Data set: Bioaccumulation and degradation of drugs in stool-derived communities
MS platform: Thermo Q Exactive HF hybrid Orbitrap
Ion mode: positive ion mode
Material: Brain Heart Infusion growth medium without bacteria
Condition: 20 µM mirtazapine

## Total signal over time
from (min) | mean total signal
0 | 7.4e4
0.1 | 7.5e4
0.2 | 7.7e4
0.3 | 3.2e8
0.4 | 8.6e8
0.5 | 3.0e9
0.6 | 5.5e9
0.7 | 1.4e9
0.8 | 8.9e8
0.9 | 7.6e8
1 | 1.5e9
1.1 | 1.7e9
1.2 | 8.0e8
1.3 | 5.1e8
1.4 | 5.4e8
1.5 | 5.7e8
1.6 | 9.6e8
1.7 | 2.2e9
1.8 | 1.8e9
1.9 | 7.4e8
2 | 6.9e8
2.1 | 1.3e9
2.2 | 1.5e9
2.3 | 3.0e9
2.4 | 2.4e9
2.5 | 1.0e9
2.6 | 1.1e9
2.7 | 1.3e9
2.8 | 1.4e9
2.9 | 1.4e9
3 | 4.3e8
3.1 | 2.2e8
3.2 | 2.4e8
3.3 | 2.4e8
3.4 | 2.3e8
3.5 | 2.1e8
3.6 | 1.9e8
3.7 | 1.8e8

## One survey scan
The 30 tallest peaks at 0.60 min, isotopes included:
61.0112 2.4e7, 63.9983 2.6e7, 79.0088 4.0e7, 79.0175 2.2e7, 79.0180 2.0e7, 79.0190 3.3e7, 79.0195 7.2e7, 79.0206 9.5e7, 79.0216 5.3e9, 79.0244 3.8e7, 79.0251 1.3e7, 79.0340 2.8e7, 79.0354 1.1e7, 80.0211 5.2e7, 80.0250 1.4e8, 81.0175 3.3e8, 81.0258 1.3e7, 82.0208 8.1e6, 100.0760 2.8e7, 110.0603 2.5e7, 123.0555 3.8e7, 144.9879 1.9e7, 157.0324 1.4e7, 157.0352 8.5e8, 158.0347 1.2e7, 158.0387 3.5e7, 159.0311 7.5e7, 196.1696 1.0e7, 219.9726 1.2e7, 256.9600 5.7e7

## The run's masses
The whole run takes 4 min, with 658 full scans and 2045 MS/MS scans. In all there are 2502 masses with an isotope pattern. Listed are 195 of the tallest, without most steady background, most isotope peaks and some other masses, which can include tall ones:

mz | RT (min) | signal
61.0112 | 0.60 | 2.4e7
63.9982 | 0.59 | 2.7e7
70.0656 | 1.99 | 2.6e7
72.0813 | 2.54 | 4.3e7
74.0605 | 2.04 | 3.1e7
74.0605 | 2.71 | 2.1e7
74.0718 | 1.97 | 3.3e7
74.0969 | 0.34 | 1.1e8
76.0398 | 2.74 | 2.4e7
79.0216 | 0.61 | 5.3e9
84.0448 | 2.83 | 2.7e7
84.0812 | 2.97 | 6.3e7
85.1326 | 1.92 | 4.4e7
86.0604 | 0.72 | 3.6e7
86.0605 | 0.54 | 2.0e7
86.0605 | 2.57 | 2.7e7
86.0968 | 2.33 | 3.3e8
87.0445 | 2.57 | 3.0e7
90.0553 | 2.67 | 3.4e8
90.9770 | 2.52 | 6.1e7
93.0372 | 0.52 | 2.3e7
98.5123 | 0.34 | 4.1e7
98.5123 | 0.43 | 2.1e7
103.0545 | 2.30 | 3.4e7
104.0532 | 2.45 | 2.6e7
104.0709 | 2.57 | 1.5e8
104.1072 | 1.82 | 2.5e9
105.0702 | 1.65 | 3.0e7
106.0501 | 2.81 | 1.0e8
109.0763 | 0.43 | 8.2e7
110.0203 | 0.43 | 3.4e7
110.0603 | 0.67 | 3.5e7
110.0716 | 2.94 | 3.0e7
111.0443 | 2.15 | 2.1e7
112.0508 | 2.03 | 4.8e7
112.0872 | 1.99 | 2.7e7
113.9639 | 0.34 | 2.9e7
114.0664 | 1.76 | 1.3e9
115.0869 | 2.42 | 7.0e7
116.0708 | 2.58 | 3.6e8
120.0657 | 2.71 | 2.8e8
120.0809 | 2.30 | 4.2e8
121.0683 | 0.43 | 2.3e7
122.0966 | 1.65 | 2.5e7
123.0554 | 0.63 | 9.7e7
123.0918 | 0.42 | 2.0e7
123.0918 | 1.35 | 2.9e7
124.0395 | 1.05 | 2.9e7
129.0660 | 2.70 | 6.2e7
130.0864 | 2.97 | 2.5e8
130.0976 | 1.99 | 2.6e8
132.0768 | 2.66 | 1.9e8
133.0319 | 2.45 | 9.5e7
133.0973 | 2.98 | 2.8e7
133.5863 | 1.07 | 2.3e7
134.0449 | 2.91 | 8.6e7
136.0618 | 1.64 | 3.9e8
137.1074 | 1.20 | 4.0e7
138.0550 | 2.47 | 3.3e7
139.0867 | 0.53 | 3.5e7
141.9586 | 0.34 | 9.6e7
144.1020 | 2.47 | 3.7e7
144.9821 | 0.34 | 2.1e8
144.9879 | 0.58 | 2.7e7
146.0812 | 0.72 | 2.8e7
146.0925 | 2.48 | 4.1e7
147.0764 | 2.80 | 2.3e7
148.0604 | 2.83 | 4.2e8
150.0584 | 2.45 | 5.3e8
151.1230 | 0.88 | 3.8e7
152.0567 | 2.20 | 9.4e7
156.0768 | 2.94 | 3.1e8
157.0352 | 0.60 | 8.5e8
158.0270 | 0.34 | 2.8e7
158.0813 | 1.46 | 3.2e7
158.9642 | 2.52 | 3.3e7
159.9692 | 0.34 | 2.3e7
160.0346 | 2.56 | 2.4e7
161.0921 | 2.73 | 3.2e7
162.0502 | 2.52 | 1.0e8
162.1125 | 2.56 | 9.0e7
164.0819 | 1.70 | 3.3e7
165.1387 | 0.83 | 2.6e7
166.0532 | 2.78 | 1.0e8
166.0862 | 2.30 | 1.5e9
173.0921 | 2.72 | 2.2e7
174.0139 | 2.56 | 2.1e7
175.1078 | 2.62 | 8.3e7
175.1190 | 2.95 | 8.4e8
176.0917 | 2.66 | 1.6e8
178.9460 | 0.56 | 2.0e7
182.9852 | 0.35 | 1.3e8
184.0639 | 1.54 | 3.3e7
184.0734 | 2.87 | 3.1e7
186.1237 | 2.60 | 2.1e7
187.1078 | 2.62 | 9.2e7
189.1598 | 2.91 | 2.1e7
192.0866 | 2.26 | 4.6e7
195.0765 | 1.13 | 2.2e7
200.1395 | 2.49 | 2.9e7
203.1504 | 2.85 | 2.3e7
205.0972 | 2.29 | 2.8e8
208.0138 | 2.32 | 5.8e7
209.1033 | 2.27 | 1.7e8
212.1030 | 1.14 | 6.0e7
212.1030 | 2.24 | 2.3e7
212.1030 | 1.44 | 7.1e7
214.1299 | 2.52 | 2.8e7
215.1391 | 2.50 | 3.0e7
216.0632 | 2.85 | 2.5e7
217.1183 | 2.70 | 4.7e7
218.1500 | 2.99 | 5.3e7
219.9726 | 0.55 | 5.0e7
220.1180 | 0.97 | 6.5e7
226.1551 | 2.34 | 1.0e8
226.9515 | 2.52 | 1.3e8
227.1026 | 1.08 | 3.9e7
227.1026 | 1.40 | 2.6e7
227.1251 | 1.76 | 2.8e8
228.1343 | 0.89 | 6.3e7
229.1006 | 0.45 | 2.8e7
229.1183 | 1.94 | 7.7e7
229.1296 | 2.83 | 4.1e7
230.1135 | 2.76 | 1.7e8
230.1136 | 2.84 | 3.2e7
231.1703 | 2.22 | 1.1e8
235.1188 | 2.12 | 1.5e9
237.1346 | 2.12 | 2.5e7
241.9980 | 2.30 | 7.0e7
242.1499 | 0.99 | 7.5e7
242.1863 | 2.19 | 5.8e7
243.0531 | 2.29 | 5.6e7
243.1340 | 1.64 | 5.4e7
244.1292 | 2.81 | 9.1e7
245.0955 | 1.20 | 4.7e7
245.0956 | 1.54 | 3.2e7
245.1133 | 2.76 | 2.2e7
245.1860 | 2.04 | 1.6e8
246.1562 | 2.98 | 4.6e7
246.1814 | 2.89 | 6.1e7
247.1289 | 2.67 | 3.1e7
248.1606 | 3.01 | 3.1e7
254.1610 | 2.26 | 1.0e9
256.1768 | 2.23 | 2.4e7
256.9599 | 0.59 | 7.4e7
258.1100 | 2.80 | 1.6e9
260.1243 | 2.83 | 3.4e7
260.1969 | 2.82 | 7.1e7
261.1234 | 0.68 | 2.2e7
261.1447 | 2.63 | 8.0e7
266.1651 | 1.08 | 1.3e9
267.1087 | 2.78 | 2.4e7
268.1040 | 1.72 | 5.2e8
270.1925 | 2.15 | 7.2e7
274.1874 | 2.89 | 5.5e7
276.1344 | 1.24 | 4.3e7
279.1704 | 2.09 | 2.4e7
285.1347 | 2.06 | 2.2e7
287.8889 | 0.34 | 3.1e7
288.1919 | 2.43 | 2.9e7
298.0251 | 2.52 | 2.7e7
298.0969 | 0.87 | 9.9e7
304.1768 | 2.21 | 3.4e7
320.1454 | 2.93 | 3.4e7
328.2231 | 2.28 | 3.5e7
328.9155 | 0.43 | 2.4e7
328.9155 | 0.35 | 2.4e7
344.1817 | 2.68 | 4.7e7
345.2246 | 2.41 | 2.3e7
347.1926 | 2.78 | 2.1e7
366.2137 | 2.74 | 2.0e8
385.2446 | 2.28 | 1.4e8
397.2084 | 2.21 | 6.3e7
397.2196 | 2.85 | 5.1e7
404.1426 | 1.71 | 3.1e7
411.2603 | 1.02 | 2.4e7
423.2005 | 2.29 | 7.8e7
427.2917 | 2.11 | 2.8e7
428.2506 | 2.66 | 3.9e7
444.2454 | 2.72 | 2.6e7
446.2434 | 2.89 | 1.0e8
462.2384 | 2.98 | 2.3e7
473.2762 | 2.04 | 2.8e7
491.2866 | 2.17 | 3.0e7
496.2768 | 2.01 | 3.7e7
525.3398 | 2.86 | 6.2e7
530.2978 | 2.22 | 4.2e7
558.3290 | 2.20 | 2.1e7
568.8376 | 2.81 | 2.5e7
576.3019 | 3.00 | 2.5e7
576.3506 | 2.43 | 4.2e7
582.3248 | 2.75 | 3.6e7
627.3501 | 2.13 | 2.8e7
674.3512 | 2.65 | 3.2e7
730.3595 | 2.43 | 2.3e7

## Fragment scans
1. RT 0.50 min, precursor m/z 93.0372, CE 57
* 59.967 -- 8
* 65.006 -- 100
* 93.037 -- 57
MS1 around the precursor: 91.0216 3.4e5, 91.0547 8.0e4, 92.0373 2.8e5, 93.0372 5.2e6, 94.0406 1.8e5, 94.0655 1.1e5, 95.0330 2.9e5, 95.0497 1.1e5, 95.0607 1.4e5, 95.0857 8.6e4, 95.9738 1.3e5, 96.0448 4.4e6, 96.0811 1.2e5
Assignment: [M+H]+ of C3H8OS; best candidate, uncertain: 1-methylsulfinylethane, CCS(C)=O.
Chance of each structure for C3H8OS [M+H]+:
- 1-methylsulfinylethane, CCS(C)=O, p=0.51
- other, p=0.49
Peaks:
- m/z 65.006 CH5OS+ (loss of C2H4)
- m/z 93.037 C3H9OS+ precursor

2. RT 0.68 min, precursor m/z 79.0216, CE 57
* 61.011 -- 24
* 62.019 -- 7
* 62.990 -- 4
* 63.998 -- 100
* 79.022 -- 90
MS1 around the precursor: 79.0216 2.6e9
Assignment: [M+H]+ of C2H6OS: Dimethyl sulfoxide, C[S+](C)[O-].
Chance of each structure for C2H6OS [M+H]+:
- Dimethyl sulfoxide, C[S+](C)[O-], p=0.90
- other, p=0.10
Peaks:
- m/z 61.011 C2H5S+ (loss of H2O)
- m/z 79.022 C2H7OS+ precursor

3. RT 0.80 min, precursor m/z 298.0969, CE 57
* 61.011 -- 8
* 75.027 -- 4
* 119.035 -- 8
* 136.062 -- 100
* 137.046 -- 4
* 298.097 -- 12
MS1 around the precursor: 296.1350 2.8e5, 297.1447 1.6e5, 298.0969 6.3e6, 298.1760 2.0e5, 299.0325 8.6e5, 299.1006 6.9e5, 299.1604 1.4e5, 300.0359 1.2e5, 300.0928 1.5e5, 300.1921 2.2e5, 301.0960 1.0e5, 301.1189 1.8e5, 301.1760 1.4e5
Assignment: [M+H]+, C11H15N5O3S, c1nc(N)c2ncn(C3OC(CSC)C(O)C3O)c2n1, 5'-methylthioadenosine [level 2].
Peaks:
- m/z 61.011 C2H5S+
- m/z 75.027 C3H7S+
- m/z 119.035 C5H3N4+
- m/z 136.062 C5H6N5+ protonated adenine
- m/z 137.046 C5H5N4O+
- m/z 298.097 C11H16N5O3S+ precursor

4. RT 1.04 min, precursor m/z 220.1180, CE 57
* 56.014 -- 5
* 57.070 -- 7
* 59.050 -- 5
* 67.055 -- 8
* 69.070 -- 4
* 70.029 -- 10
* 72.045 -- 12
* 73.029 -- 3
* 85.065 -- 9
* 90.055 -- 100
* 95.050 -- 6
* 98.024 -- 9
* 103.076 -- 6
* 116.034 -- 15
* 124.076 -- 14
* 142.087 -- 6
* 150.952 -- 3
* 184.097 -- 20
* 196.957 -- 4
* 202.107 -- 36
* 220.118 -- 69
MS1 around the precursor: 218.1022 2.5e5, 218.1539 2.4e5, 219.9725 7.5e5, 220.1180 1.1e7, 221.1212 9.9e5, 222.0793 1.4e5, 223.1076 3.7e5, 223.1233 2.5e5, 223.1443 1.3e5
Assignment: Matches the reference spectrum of pantothenic acid. Formula C9H17NO5, ion [M+H]+, structure N(CCC(=O)O)C(=O)C(O)C(C)(C)CO.
Peaks:
- m/z 57.070 C4H9+
- m/z 59.050 C3H7O+
- m/z 67.055 C5H7+
- m/z 69.070 C5H9+
- m/z 70.029 C3H4NO+
- m/z 72.045 C3H6NO+
- m/z 73.029 C3H5O2+
- m/z 85.065 C5H9O+
- m/z 90.055 C3H8NO2+
- m/z 95.050 C6H7O+
- m/z 98.024 C4H4NO2+
- m/z 103.076 C5H11O2+ (*C(O)C(C)(C)CO)
- m/z 116.034 C4H6NO3+ (*C(=O)NCCC(=O)O)
- m/z 124.076 C7H10NO+
- m/z 142.087 C7H12NO2+ (loss of C2H6O3)
- m/z 184.097 C9H14NO3+ (loss of 2 H2O)
- m/z 202.107 C9H16NO4+ (loss of H2O)
- m/z 220.118 C9H18NO5+ precursor

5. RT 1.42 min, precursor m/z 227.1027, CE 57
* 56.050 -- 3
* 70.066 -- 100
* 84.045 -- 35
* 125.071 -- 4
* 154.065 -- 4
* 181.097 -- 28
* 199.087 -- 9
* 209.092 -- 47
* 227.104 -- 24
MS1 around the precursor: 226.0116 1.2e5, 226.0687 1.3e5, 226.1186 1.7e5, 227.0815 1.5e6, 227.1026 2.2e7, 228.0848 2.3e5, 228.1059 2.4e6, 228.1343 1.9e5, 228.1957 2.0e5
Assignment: Tentatively Cyclo(Pro-Glu), O=C(O)CCC1NC(=O)C2CCCN2C1=O or a related isomer (C10H14N2O4, [M+H]+). Class: Carboxylic acids and derivatives.
Peaks:
- m/z 70.066 C4H8N+
- m/z 84.045 C4H6NO+
- m/z 181.097 C9H13N2O2+ (loss of CH2O2)
- m/z 209.092 C10H13N2O3+ (loss of H2O)
- m/z 227.104 C10H15N2O4+ precursor

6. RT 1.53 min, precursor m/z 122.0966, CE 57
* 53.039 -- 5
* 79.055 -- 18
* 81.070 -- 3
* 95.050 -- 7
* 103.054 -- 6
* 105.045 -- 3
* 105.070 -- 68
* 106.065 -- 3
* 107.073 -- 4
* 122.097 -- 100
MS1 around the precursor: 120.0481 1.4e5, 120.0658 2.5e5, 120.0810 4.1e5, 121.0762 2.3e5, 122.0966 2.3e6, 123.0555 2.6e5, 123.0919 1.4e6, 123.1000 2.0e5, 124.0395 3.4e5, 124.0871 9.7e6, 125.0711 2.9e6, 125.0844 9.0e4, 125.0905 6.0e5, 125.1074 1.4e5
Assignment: [M+H]+ of Phenethylamine (C8H11N); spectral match. NCCc1ccccc1 The isomer 3,4-Dimethylaniline (Cc1ccc(N)cc1C) fits about as well.
Peaks:
- m/z 53.039 C4H5+ (loss of C4H7N)
- m/z 79.055 C6H7+ (loss of C2H5N)
- m/z 105.070 C8H9+ (loss of NH3)
- m/z 122.097 C8H12N+ precursor

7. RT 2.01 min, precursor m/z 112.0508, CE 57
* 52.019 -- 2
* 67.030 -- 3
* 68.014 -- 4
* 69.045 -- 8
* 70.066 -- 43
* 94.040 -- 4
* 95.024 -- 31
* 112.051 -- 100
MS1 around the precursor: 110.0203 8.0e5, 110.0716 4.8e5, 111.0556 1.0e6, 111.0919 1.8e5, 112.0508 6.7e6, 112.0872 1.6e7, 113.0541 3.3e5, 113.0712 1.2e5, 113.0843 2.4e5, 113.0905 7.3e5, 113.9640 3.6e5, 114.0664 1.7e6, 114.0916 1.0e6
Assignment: Likely Cytosine, N=c1ccnc(O)[nH]1 (C4H5N3O, [M+H]+). The spectrum may be mixed.

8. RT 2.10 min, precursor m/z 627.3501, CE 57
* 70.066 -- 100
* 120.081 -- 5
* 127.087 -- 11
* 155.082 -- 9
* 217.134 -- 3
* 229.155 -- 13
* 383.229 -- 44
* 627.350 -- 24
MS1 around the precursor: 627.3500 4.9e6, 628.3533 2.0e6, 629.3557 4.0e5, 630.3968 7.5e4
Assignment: [M+H]+ of C32H46N6O7; probably Isoleucine, L-prolyl-phenylalanyl-prolylglycyl-prolyl-, CCC(C)C(NC(=O)C1CCCN1C(=O)CNC(=O)C1CCCN1C(=O)C(Cc1ccccc1)NC(=O)C1CCCN1)C(=O)O or a near isomer. Class: Polypeptides.
Peaks:
- m/z 70.066 C4H8N+
- m/z 120.081 C8H10N+
- m/z 127.087 C6H11N2O+
- m/z 155.082 C7H11N2O2+
- m/z 229.155 C11H21N2O3+
- m/z 383.229 C18H31N4O5+
- m/z 627.350 C32H47N6O7+ precursor

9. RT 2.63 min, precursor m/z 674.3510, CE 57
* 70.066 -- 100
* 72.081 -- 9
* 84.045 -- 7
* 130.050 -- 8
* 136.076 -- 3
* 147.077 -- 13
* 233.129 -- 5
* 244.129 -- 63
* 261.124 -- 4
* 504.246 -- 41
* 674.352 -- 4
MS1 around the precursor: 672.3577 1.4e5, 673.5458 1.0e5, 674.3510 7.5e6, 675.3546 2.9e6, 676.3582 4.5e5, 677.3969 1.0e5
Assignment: Tentatively CC(N)C(=O)NC(C(=O)N1CCCC1C(=O)NC(Cc1ccc(O)cc1)C(=O)N1CCCC1C(=O)NC(CCC(N)=O)C(=O)O)C(C)C or a related isomer (C32H47N7O9, [M+H]+). Class: Carboxylic acids and derivatives.
Peaks:
- m/z 70.066 C4H8N+
- m/z 72.081 C4H10N+
- m/z 84.045 C4H6NO+
- m/z 130.050 C5H8NO3+
- m/z 147.077 C5H11N2O3+
- m/z 233.129 C13H17N2O2+
- m/z 244.129 C10H18N3O4+
- m/z 261.124 C14H17N2O3+
- m/z 504.246 C24H34N5O7+
- m/z 674.352 C32H48N7O9+ precursor

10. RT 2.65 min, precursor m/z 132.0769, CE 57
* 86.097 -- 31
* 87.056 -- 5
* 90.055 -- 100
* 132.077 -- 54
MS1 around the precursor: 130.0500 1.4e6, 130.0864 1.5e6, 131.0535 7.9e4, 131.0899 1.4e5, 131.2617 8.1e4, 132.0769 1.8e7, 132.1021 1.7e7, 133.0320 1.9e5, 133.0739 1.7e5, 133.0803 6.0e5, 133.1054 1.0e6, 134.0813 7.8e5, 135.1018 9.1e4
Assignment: Likely Creatine, CN(CC(=O)O)C(=N)N (C4H9N3O2, [M+H]+).
Chance of each structure for C4H9N3O2 [M+H]+:
- Creatine, CN(CC(=O)O)C(=N)N, p=0.89
- other, p=0.11
Peaks:
- m/z 87.056 C3H7N2O+ (loss of CH3NO)
- m/z 90.055 C3H8NO2+ (loss of CH2N2)
- m/z 132.077 C4H10N3O2+ precursor

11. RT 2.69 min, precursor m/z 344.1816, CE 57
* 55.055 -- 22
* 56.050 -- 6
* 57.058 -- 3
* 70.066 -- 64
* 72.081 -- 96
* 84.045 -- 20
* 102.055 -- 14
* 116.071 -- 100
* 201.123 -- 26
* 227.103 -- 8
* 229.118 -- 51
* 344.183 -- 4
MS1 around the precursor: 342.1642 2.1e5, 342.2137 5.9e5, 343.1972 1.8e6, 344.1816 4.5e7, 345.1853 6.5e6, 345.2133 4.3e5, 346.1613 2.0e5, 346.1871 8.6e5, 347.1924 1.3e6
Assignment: Tentatively Glu-Val-Pro, CC(C)C(NC(=O)C(N)CCC(=O)O)C(=O)N1CCCC1C(=O)O or a related isomer (C15H25N3O6, [M+H]+).
Peaks:
- m/z 55.055 C4H7+
- m/z 56.050 C3H6N+
- m/z 70.066 C4H8N+
- m/z 72.081 C4H10N+
- m/z 84.045 C4H6NO+
- m/z 102.055 C4H8NO2+
- m/z 116.071 C5H10NO2+
- m/z 201.123 C9H17N2O3+
- m/z 227.103 C10H15N2O4+
- m/z 229.118 C10H17N2O4+
- m/z 344.183 C15H26N3O6+ precursor

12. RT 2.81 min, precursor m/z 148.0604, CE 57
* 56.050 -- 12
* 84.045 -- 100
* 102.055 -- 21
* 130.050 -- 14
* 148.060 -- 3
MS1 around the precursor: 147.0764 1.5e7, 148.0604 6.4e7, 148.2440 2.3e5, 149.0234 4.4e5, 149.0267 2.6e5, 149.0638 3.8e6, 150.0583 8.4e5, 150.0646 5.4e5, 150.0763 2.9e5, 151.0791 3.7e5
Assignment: Level 2: glutamic acid | C5H9NO4 | [M+H]+ | NC(CCC(=O)O)C(=O)O.
Peaks:
- m/z 56.050 C3H6N+ (loss of C2H4O4)
- m/z 84.045 C4H6NO+ (loss of CH2O2 + H2O)
- m/z 102.055 C4H8NO2+ (loss of CH2O2)
- m/z 130.050 C5H8NO3+ (loss of H2O)
- m/z 148.060 C5H10NO4+ precursor

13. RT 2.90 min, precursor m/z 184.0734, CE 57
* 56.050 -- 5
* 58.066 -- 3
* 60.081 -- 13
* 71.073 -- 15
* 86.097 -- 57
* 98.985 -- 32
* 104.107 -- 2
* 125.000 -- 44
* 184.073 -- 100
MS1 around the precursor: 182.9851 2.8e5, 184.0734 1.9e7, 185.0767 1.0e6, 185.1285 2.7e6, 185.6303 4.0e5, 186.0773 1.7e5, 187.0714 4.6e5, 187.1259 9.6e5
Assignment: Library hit: Phosphocholine; C5H15NO4P; [M]+; C[N+](C)(C)CCOP(=O)(O)O.
Peaks:
- m/z 56.050 C3H6N+
- m/z 58.066 C3H8N+ dimethyliminium
- m/z 60.081 C3H10N+ protonated trimethylamine
- m/z 86.097 C5H12N+ (loss of H3PO4)
- m/z 98.985 H4O4P+ (loss of C5H11N)
- m/z 104.107 C5H14NO+ choline
- m/z 125.000 C2H6O4P+ (loss of C3H9N)
- m/z 184.073 C5H15NO4P+ precursor

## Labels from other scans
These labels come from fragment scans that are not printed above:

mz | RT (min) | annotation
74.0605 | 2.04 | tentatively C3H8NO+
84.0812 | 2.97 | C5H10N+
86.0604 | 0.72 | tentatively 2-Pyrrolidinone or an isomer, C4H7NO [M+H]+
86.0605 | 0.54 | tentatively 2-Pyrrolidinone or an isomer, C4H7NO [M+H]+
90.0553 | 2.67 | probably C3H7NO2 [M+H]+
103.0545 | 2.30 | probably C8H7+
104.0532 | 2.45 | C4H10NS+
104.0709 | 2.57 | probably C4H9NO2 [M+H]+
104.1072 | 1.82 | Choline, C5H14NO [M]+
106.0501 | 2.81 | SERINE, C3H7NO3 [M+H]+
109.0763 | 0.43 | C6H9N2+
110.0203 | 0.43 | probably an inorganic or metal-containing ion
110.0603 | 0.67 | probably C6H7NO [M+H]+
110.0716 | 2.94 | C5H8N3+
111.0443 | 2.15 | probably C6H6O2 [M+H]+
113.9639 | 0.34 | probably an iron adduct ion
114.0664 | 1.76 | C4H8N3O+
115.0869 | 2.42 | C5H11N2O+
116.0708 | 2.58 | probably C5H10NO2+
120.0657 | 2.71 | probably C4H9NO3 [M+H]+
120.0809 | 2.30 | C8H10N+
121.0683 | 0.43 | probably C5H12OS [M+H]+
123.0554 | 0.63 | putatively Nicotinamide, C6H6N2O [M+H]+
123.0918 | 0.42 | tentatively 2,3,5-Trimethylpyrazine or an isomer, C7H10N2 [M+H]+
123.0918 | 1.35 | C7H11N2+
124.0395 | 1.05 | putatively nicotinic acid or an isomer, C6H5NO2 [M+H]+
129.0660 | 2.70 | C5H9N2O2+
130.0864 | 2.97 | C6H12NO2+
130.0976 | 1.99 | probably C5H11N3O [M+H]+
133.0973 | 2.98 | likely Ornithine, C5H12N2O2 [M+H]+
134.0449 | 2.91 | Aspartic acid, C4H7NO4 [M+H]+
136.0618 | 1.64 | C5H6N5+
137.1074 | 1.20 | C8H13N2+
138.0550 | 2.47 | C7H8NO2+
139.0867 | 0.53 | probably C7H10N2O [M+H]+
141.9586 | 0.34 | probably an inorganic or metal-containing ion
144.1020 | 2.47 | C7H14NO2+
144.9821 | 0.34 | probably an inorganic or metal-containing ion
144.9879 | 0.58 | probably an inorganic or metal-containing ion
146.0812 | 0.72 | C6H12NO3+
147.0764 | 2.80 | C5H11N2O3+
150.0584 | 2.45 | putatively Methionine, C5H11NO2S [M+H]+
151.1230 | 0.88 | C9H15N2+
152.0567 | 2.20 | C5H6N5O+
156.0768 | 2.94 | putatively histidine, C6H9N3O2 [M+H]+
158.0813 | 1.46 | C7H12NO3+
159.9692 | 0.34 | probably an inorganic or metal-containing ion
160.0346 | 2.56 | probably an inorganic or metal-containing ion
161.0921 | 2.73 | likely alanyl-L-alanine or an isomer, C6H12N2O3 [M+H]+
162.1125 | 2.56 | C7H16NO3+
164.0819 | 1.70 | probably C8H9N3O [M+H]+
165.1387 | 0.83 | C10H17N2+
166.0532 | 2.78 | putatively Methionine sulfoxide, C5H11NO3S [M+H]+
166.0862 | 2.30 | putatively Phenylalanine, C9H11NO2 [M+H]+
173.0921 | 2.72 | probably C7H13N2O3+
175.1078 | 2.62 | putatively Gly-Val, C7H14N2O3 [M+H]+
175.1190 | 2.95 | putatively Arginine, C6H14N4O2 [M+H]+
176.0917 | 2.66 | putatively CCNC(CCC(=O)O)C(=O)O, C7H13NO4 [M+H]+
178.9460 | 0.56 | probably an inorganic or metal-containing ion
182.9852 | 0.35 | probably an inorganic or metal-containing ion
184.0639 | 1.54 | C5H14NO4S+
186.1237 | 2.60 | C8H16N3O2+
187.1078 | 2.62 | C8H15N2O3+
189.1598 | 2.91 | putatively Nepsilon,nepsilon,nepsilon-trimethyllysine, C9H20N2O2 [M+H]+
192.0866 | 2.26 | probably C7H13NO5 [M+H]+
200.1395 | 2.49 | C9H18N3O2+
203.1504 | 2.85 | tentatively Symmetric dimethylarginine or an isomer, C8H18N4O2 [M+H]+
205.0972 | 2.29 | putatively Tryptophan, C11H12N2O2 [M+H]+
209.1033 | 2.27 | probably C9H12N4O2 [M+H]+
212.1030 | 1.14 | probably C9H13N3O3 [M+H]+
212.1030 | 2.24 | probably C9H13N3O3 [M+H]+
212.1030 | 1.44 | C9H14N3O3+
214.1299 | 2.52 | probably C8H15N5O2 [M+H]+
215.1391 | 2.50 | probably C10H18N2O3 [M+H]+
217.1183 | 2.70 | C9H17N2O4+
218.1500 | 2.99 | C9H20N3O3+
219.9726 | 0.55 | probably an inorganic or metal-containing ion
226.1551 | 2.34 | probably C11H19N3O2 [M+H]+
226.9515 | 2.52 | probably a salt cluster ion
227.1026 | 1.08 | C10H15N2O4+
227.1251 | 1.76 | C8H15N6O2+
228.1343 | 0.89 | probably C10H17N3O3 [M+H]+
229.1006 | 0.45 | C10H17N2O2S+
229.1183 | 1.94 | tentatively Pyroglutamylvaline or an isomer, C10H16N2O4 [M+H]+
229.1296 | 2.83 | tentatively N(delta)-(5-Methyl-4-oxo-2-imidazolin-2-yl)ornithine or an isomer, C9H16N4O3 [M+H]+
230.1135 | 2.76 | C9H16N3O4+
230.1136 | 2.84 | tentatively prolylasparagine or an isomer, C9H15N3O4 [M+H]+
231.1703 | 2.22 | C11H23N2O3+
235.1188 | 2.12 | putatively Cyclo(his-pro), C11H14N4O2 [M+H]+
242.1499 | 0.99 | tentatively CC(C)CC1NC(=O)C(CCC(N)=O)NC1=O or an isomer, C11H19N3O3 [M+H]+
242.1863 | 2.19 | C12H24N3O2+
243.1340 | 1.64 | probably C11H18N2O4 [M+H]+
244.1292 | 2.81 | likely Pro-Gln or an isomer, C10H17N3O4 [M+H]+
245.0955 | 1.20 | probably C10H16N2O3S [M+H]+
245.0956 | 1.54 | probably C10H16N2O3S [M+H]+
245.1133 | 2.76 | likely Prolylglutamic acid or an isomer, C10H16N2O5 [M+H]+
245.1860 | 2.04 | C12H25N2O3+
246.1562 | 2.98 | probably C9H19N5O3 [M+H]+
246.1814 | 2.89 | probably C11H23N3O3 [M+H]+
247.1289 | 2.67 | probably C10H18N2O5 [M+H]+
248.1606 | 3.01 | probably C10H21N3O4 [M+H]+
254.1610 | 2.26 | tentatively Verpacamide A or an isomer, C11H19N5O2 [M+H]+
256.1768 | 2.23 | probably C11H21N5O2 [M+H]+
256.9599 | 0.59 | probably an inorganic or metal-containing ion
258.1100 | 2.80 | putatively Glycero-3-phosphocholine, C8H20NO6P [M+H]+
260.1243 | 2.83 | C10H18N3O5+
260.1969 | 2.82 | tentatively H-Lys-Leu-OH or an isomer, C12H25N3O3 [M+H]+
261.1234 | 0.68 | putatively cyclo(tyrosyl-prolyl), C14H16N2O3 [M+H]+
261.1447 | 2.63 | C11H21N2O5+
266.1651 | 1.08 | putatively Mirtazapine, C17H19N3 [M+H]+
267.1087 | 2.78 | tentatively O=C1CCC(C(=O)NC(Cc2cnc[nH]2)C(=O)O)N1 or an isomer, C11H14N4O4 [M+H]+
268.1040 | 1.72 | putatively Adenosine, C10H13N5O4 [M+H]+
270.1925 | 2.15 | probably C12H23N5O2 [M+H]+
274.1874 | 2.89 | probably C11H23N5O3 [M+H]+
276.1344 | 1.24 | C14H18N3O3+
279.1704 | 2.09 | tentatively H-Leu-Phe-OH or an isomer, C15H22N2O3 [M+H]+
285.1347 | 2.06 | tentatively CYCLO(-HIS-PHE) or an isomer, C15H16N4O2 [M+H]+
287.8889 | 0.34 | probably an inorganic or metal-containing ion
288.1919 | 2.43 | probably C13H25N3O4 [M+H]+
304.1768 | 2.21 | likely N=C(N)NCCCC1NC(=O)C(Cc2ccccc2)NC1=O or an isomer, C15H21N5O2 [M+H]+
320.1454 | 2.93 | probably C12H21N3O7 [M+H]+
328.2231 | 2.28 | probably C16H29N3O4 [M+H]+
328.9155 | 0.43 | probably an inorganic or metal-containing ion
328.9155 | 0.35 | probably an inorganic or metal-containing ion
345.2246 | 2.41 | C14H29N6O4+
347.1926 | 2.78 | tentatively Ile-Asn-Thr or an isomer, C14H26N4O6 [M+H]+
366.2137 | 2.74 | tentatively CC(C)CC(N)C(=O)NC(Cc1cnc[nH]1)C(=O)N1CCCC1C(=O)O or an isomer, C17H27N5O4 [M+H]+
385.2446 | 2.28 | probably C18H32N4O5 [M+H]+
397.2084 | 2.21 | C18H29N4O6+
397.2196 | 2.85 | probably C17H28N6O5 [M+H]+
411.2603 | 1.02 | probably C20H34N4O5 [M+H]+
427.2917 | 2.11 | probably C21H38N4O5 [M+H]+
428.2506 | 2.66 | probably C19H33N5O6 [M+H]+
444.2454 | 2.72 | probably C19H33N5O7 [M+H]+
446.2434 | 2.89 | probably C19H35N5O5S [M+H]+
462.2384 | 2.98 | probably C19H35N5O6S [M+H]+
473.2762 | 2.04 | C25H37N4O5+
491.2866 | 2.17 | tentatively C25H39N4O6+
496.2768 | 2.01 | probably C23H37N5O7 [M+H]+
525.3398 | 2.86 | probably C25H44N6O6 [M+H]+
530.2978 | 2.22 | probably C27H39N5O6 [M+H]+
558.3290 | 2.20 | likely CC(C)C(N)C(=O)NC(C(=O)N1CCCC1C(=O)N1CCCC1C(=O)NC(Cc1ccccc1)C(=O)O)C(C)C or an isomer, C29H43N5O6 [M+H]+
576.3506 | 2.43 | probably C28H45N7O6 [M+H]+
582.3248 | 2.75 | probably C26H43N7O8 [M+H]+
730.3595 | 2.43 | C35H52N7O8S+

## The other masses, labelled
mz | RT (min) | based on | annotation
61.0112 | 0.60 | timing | probably [M+H-H2O]+ of the molecule that gives 79.0216 (Dimethyl sulfoxide), usually a lab contaminant
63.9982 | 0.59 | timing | probably an in-source fragment of the molecule that gives 79.0216 (Dimethyl sulfoxide), usually a lab contaminant
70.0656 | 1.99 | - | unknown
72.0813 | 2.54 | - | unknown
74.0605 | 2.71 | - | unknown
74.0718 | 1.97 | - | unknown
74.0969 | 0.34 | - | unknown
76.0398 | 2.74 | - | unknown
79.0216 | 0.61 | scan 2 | Dimethyl sulfoxide, C2H6OS [M+H]+, usually a lab contaminant
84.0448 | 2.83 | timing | probably an in-source fragment of the molecule that gives 148.0604 (putatively glutamic acid)
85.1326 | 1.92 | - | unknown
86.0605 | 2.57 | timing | probably [M+H-H2O]+ of the molecule that gives 104.0709 (C4H9NO2)
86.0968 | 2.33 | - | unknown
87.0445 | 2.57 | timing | probably [M+H-NH3]+ of the molecule that gives 104.0709 (C4H9NO2)
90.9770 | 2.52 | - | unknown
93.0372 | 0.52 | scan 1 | tentatively 1-methylsulfinylethane, C3H8OS [M+H]+
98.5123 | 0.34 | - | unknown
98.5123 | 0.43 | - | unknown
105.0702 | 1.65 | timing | probably [M+H-NH3]+ of the molecule that gives 122.0966 (putatively Phenethylamine or an isomer)
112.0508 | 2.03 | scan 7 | likely Cytosine, C4H5N3O [M+H]+ (the spectrum may be mixed)
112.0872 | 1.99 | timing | probably [M+H-H2O]+ of the molecule that gives 130.0976 (C5H11N3O)
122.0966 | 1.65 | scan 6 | putatively Phenethylamine or an isomer, C8H11N [M+H]+
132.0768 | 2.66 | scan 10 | likely Creatine, C4H9N3O2 [M+H]+
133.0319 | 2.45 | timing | probably [M+H-NH3]+ of the molecule that gives 150.0584 (putatively Methionine)
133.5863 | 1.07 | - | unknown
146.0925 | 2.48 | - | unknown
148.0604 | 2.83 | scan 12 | putatively glutamic acid, C5H9NO4 [M+H]+
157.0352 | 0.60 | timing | probably [2M+H]+ of the molecule that gives 79.0216 (Dimethyl sulfoxide), usually a lab contaminant
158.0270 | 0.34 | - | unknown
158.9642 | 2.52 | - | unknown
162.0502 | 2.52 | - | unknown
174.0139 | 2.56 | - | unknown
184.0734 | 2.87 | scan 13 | putatively Phosphocholine, C5H15NO4P [M]+
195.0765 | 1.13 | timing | probably [M+H-NH3]+ of the molecule that gives 212.1030 (C9H13N3O3)
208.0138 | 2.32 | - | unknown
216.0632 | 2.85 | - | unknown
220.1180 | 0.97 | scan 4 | putatively pantothenic acid, C9H17NO5 [M+H]+
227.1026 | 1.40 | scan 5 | tentatively Cyclo(Pro-Glu) or an isomer, C10H14N2O4 [M+H]+
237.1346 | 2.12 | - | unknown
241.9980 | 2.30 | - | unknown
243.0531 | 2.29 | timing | probably [M+K]+ of the molecule that gives 205.0972 (putatively Tryptophan)
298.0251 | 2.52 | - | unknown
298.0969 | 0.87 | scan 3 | putatively 5'-methylthioadenosine, C11H15N5O3S [M+H]+
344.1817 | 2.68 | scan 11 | tentatively Glu-Val-Pro or an isomer, C15H25N3O6 [M+H]+
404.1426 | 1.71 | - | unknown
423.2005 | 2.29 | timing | probably [M+K]+ of the molecule that gives 385.2446 (C18H32N4O5)
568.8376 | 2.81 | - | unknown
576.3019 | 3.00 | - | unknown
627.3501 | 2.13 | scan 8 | likely Isoleucine, L-prolyl-phenylalanyl-prolylglycyl-prolyl- or an isomer, C32H46N6O7 [M+H]+
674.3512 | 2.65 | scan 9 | tentatively CC(N)C(=O)NC(C(=O)N1CCCC1C(=O)NC(Cc1ccc(O)cc1)C(=O)N1CCCC1C(=O)NC(CCC(N)=O)C(=O)O)C(C)C or an isomer, C32H47N7O9 [M+H]+

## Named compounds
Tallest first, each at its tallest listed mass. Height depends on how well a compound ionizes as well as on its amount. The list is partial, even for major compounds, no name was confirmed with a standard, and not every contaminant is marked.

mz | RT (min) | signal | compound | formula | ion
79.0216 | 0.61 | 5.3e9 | Dimethyl sulfoxide, usually a lab contaminant | C2H6OS | [M+H]+
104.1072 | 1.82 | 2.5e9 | Choline | C5H14NO | [M]+
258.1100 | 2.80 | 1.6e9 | putatively Glycero-3-phosphocholine | C8H20NO6P | [M+H]+
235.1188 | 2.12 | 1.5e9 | putatively Cyclo(his-pro) | C11H14N4O2 | [M+H]+
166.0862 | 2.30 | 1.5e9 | putatively Phenylalanine | C9H11NO2 | [M+H]+
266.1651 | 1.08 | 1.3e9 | putatively Mirtazapine | C17H19N3 | [M+H]+
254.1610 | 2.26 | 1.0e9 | tentatively Verpacamide A or an isomer | C11H19N5O2 | [M+H]+
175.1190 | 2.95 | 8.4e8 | putatively Arginine | C6H14N4O2 | [M+H]+
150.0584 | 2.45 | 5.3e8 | putatively Methionine | C5H11NO2S | [M+H]+
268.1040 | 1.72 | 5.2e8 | putatively Adenosine | C10H13N5O4 | [M+H]+
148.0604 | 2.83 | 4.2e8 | putatively glutamic acid | C5H9NO4 | [M+H]+
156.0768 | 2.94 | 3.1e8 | putatively histidine | C6H9N3O2 | [M+H]+
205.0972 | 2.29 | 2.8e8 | putatively Tryptophan | C11H12N2O2 | [M+H]+
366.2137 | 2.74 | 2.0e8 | tentatively CC(C)CC(N)C(=O)NC(Cc1cnc[nH]1)C(=O)N1CCCC1C(=O)O or an isomer | C17H27N5O4 | [M+H]+
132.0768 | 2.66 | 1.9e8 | likely Creatine | C4H9N3O2 | [M+H]+
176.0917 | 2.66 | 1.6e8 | putatively CCNC(CCC(=O)O)C(=O)O | C7H13NO4 | [M+H]+
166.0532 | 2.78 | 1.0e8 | putatively Methionine sulfoxide | C5H11NO3S | [M+H]+
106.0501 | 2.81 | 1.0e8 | SERINE | C3H7NO3 | [M+H]+
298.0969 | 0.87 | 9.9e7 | putatively 5'-methylthioadenosine | C11H15N5O3S | [M+H]+
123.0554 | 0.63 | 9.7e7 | putatively Nicotinamide | C6H6N2O | [M+H]+
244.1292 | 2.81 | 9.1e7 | likely Pro-Gln or an isomer | C10H17N3O4 | [M+H]+
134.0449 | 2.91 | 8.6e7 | Aspartic acid | C4H7NO4 | [M+H]+
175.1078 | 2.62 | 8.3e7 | putatively Gly-Val | C7H14N2O3 | [M+H]+
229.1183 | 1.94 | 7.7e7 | tentatively Pyroglutamylvaline or an isomer | C10H16N2O4 | [M+H]+
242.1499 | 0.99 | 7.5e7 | tentatively CC(C)CC1NC(=O)C(CCC(N)=O)NC1=O or an isomer | C11H19N3O3 | [M+H]+
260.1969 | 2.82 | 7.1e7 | tentatively H-Lys-Leu-OH or an isomer | C12H25N3O3 | [M+H]+
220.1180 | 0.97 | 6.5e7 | putatively pantothenic acid | C9H17NO5 | [M+H]+
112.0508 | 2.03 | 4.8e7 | likely Cytosine (the spectrum may be mixed) | C4H5N3O | [M+H]+
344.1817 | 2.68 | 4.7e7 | tentatively Glu-Val-Pro or an isomer | C15H25N3O6 | [M+H]+
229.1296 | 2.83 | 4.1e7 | tentatively N(delta)-(5-Methyl-4-oxo-2-imidazolin-2-yl)ornithine or an isomer | C9H16N4O3 | [M+H]+
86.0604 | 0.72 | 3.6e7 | tentatively 2-Pyrrolidinone or an isomer | C4H7NO | [M+H]+
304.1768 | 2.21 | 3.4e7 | likely N=C(N)NCCCC1NC(=O)C(Cc2ccccc2)NC1=O or an isomer | C15H21N5O2 | [M+H]+
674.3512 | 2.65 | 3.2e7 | tentatively CC(N)C(=O)NC(C(=O)N1CCCC1C(=O)NC(Cc1ccc(O)cc1)C(=O)N1CCCC1C(=O)NC(CCC(N)=O)C(=O)O)C(C)C or an isomer | C32H47N7O9 | [M+H]+
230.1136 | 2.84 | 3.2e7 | tentatively prolylasparagine or an isomer | C9H15N3O4 | [M+H]+
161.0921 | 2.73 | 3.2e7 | likely alanyl-L-alanine or an isomer | C6H12N2O3 | [M+H]+
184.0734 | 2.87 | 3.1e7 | putatively Phosphocholine | C5H15NO4P | [M]+
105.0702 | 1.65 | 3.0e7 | putatively Phenethylamine or an isomer | C8H11N | probably [M+H-NH3]+
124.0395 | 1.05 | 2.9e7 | putatively nicotinic acid or an isomer | C6H5NO2 | [M+H]+
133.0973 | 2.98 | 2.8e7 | likely Ornithine | C5H12N2O2 | [M+H]+
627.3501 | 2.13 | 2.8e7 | likely Isoleucine, L-prolyl-phenylalanyl-prolylglycyl-prolyl- or an isomer | C32H46N6O7 | [M+H]+
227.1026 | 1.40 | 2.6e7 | tentatively Cyclo(Pro-Glu) or an isomer | C10H14N2O4 | [M+H]+
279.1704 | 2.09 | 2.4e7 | tentatively H-Leu-Phe-OH or an isomer | C15H22N2O3 | [M+H]+
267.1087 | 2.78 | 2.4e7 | tentatively O=C1CCC(C(=O)NC(Cc2cnc[nH]2)C(=O)O)N1 or an isomer | C11H14N4O4 | [M+H]+
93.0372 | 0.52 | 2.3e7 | tentatively 1-methylsulfinylethane | C3H8OS | [M+H]+
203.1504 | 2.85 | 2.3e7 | tentatively Symmetric dimethylarginine or an isomer | C8H18N4O2 | [M+H]+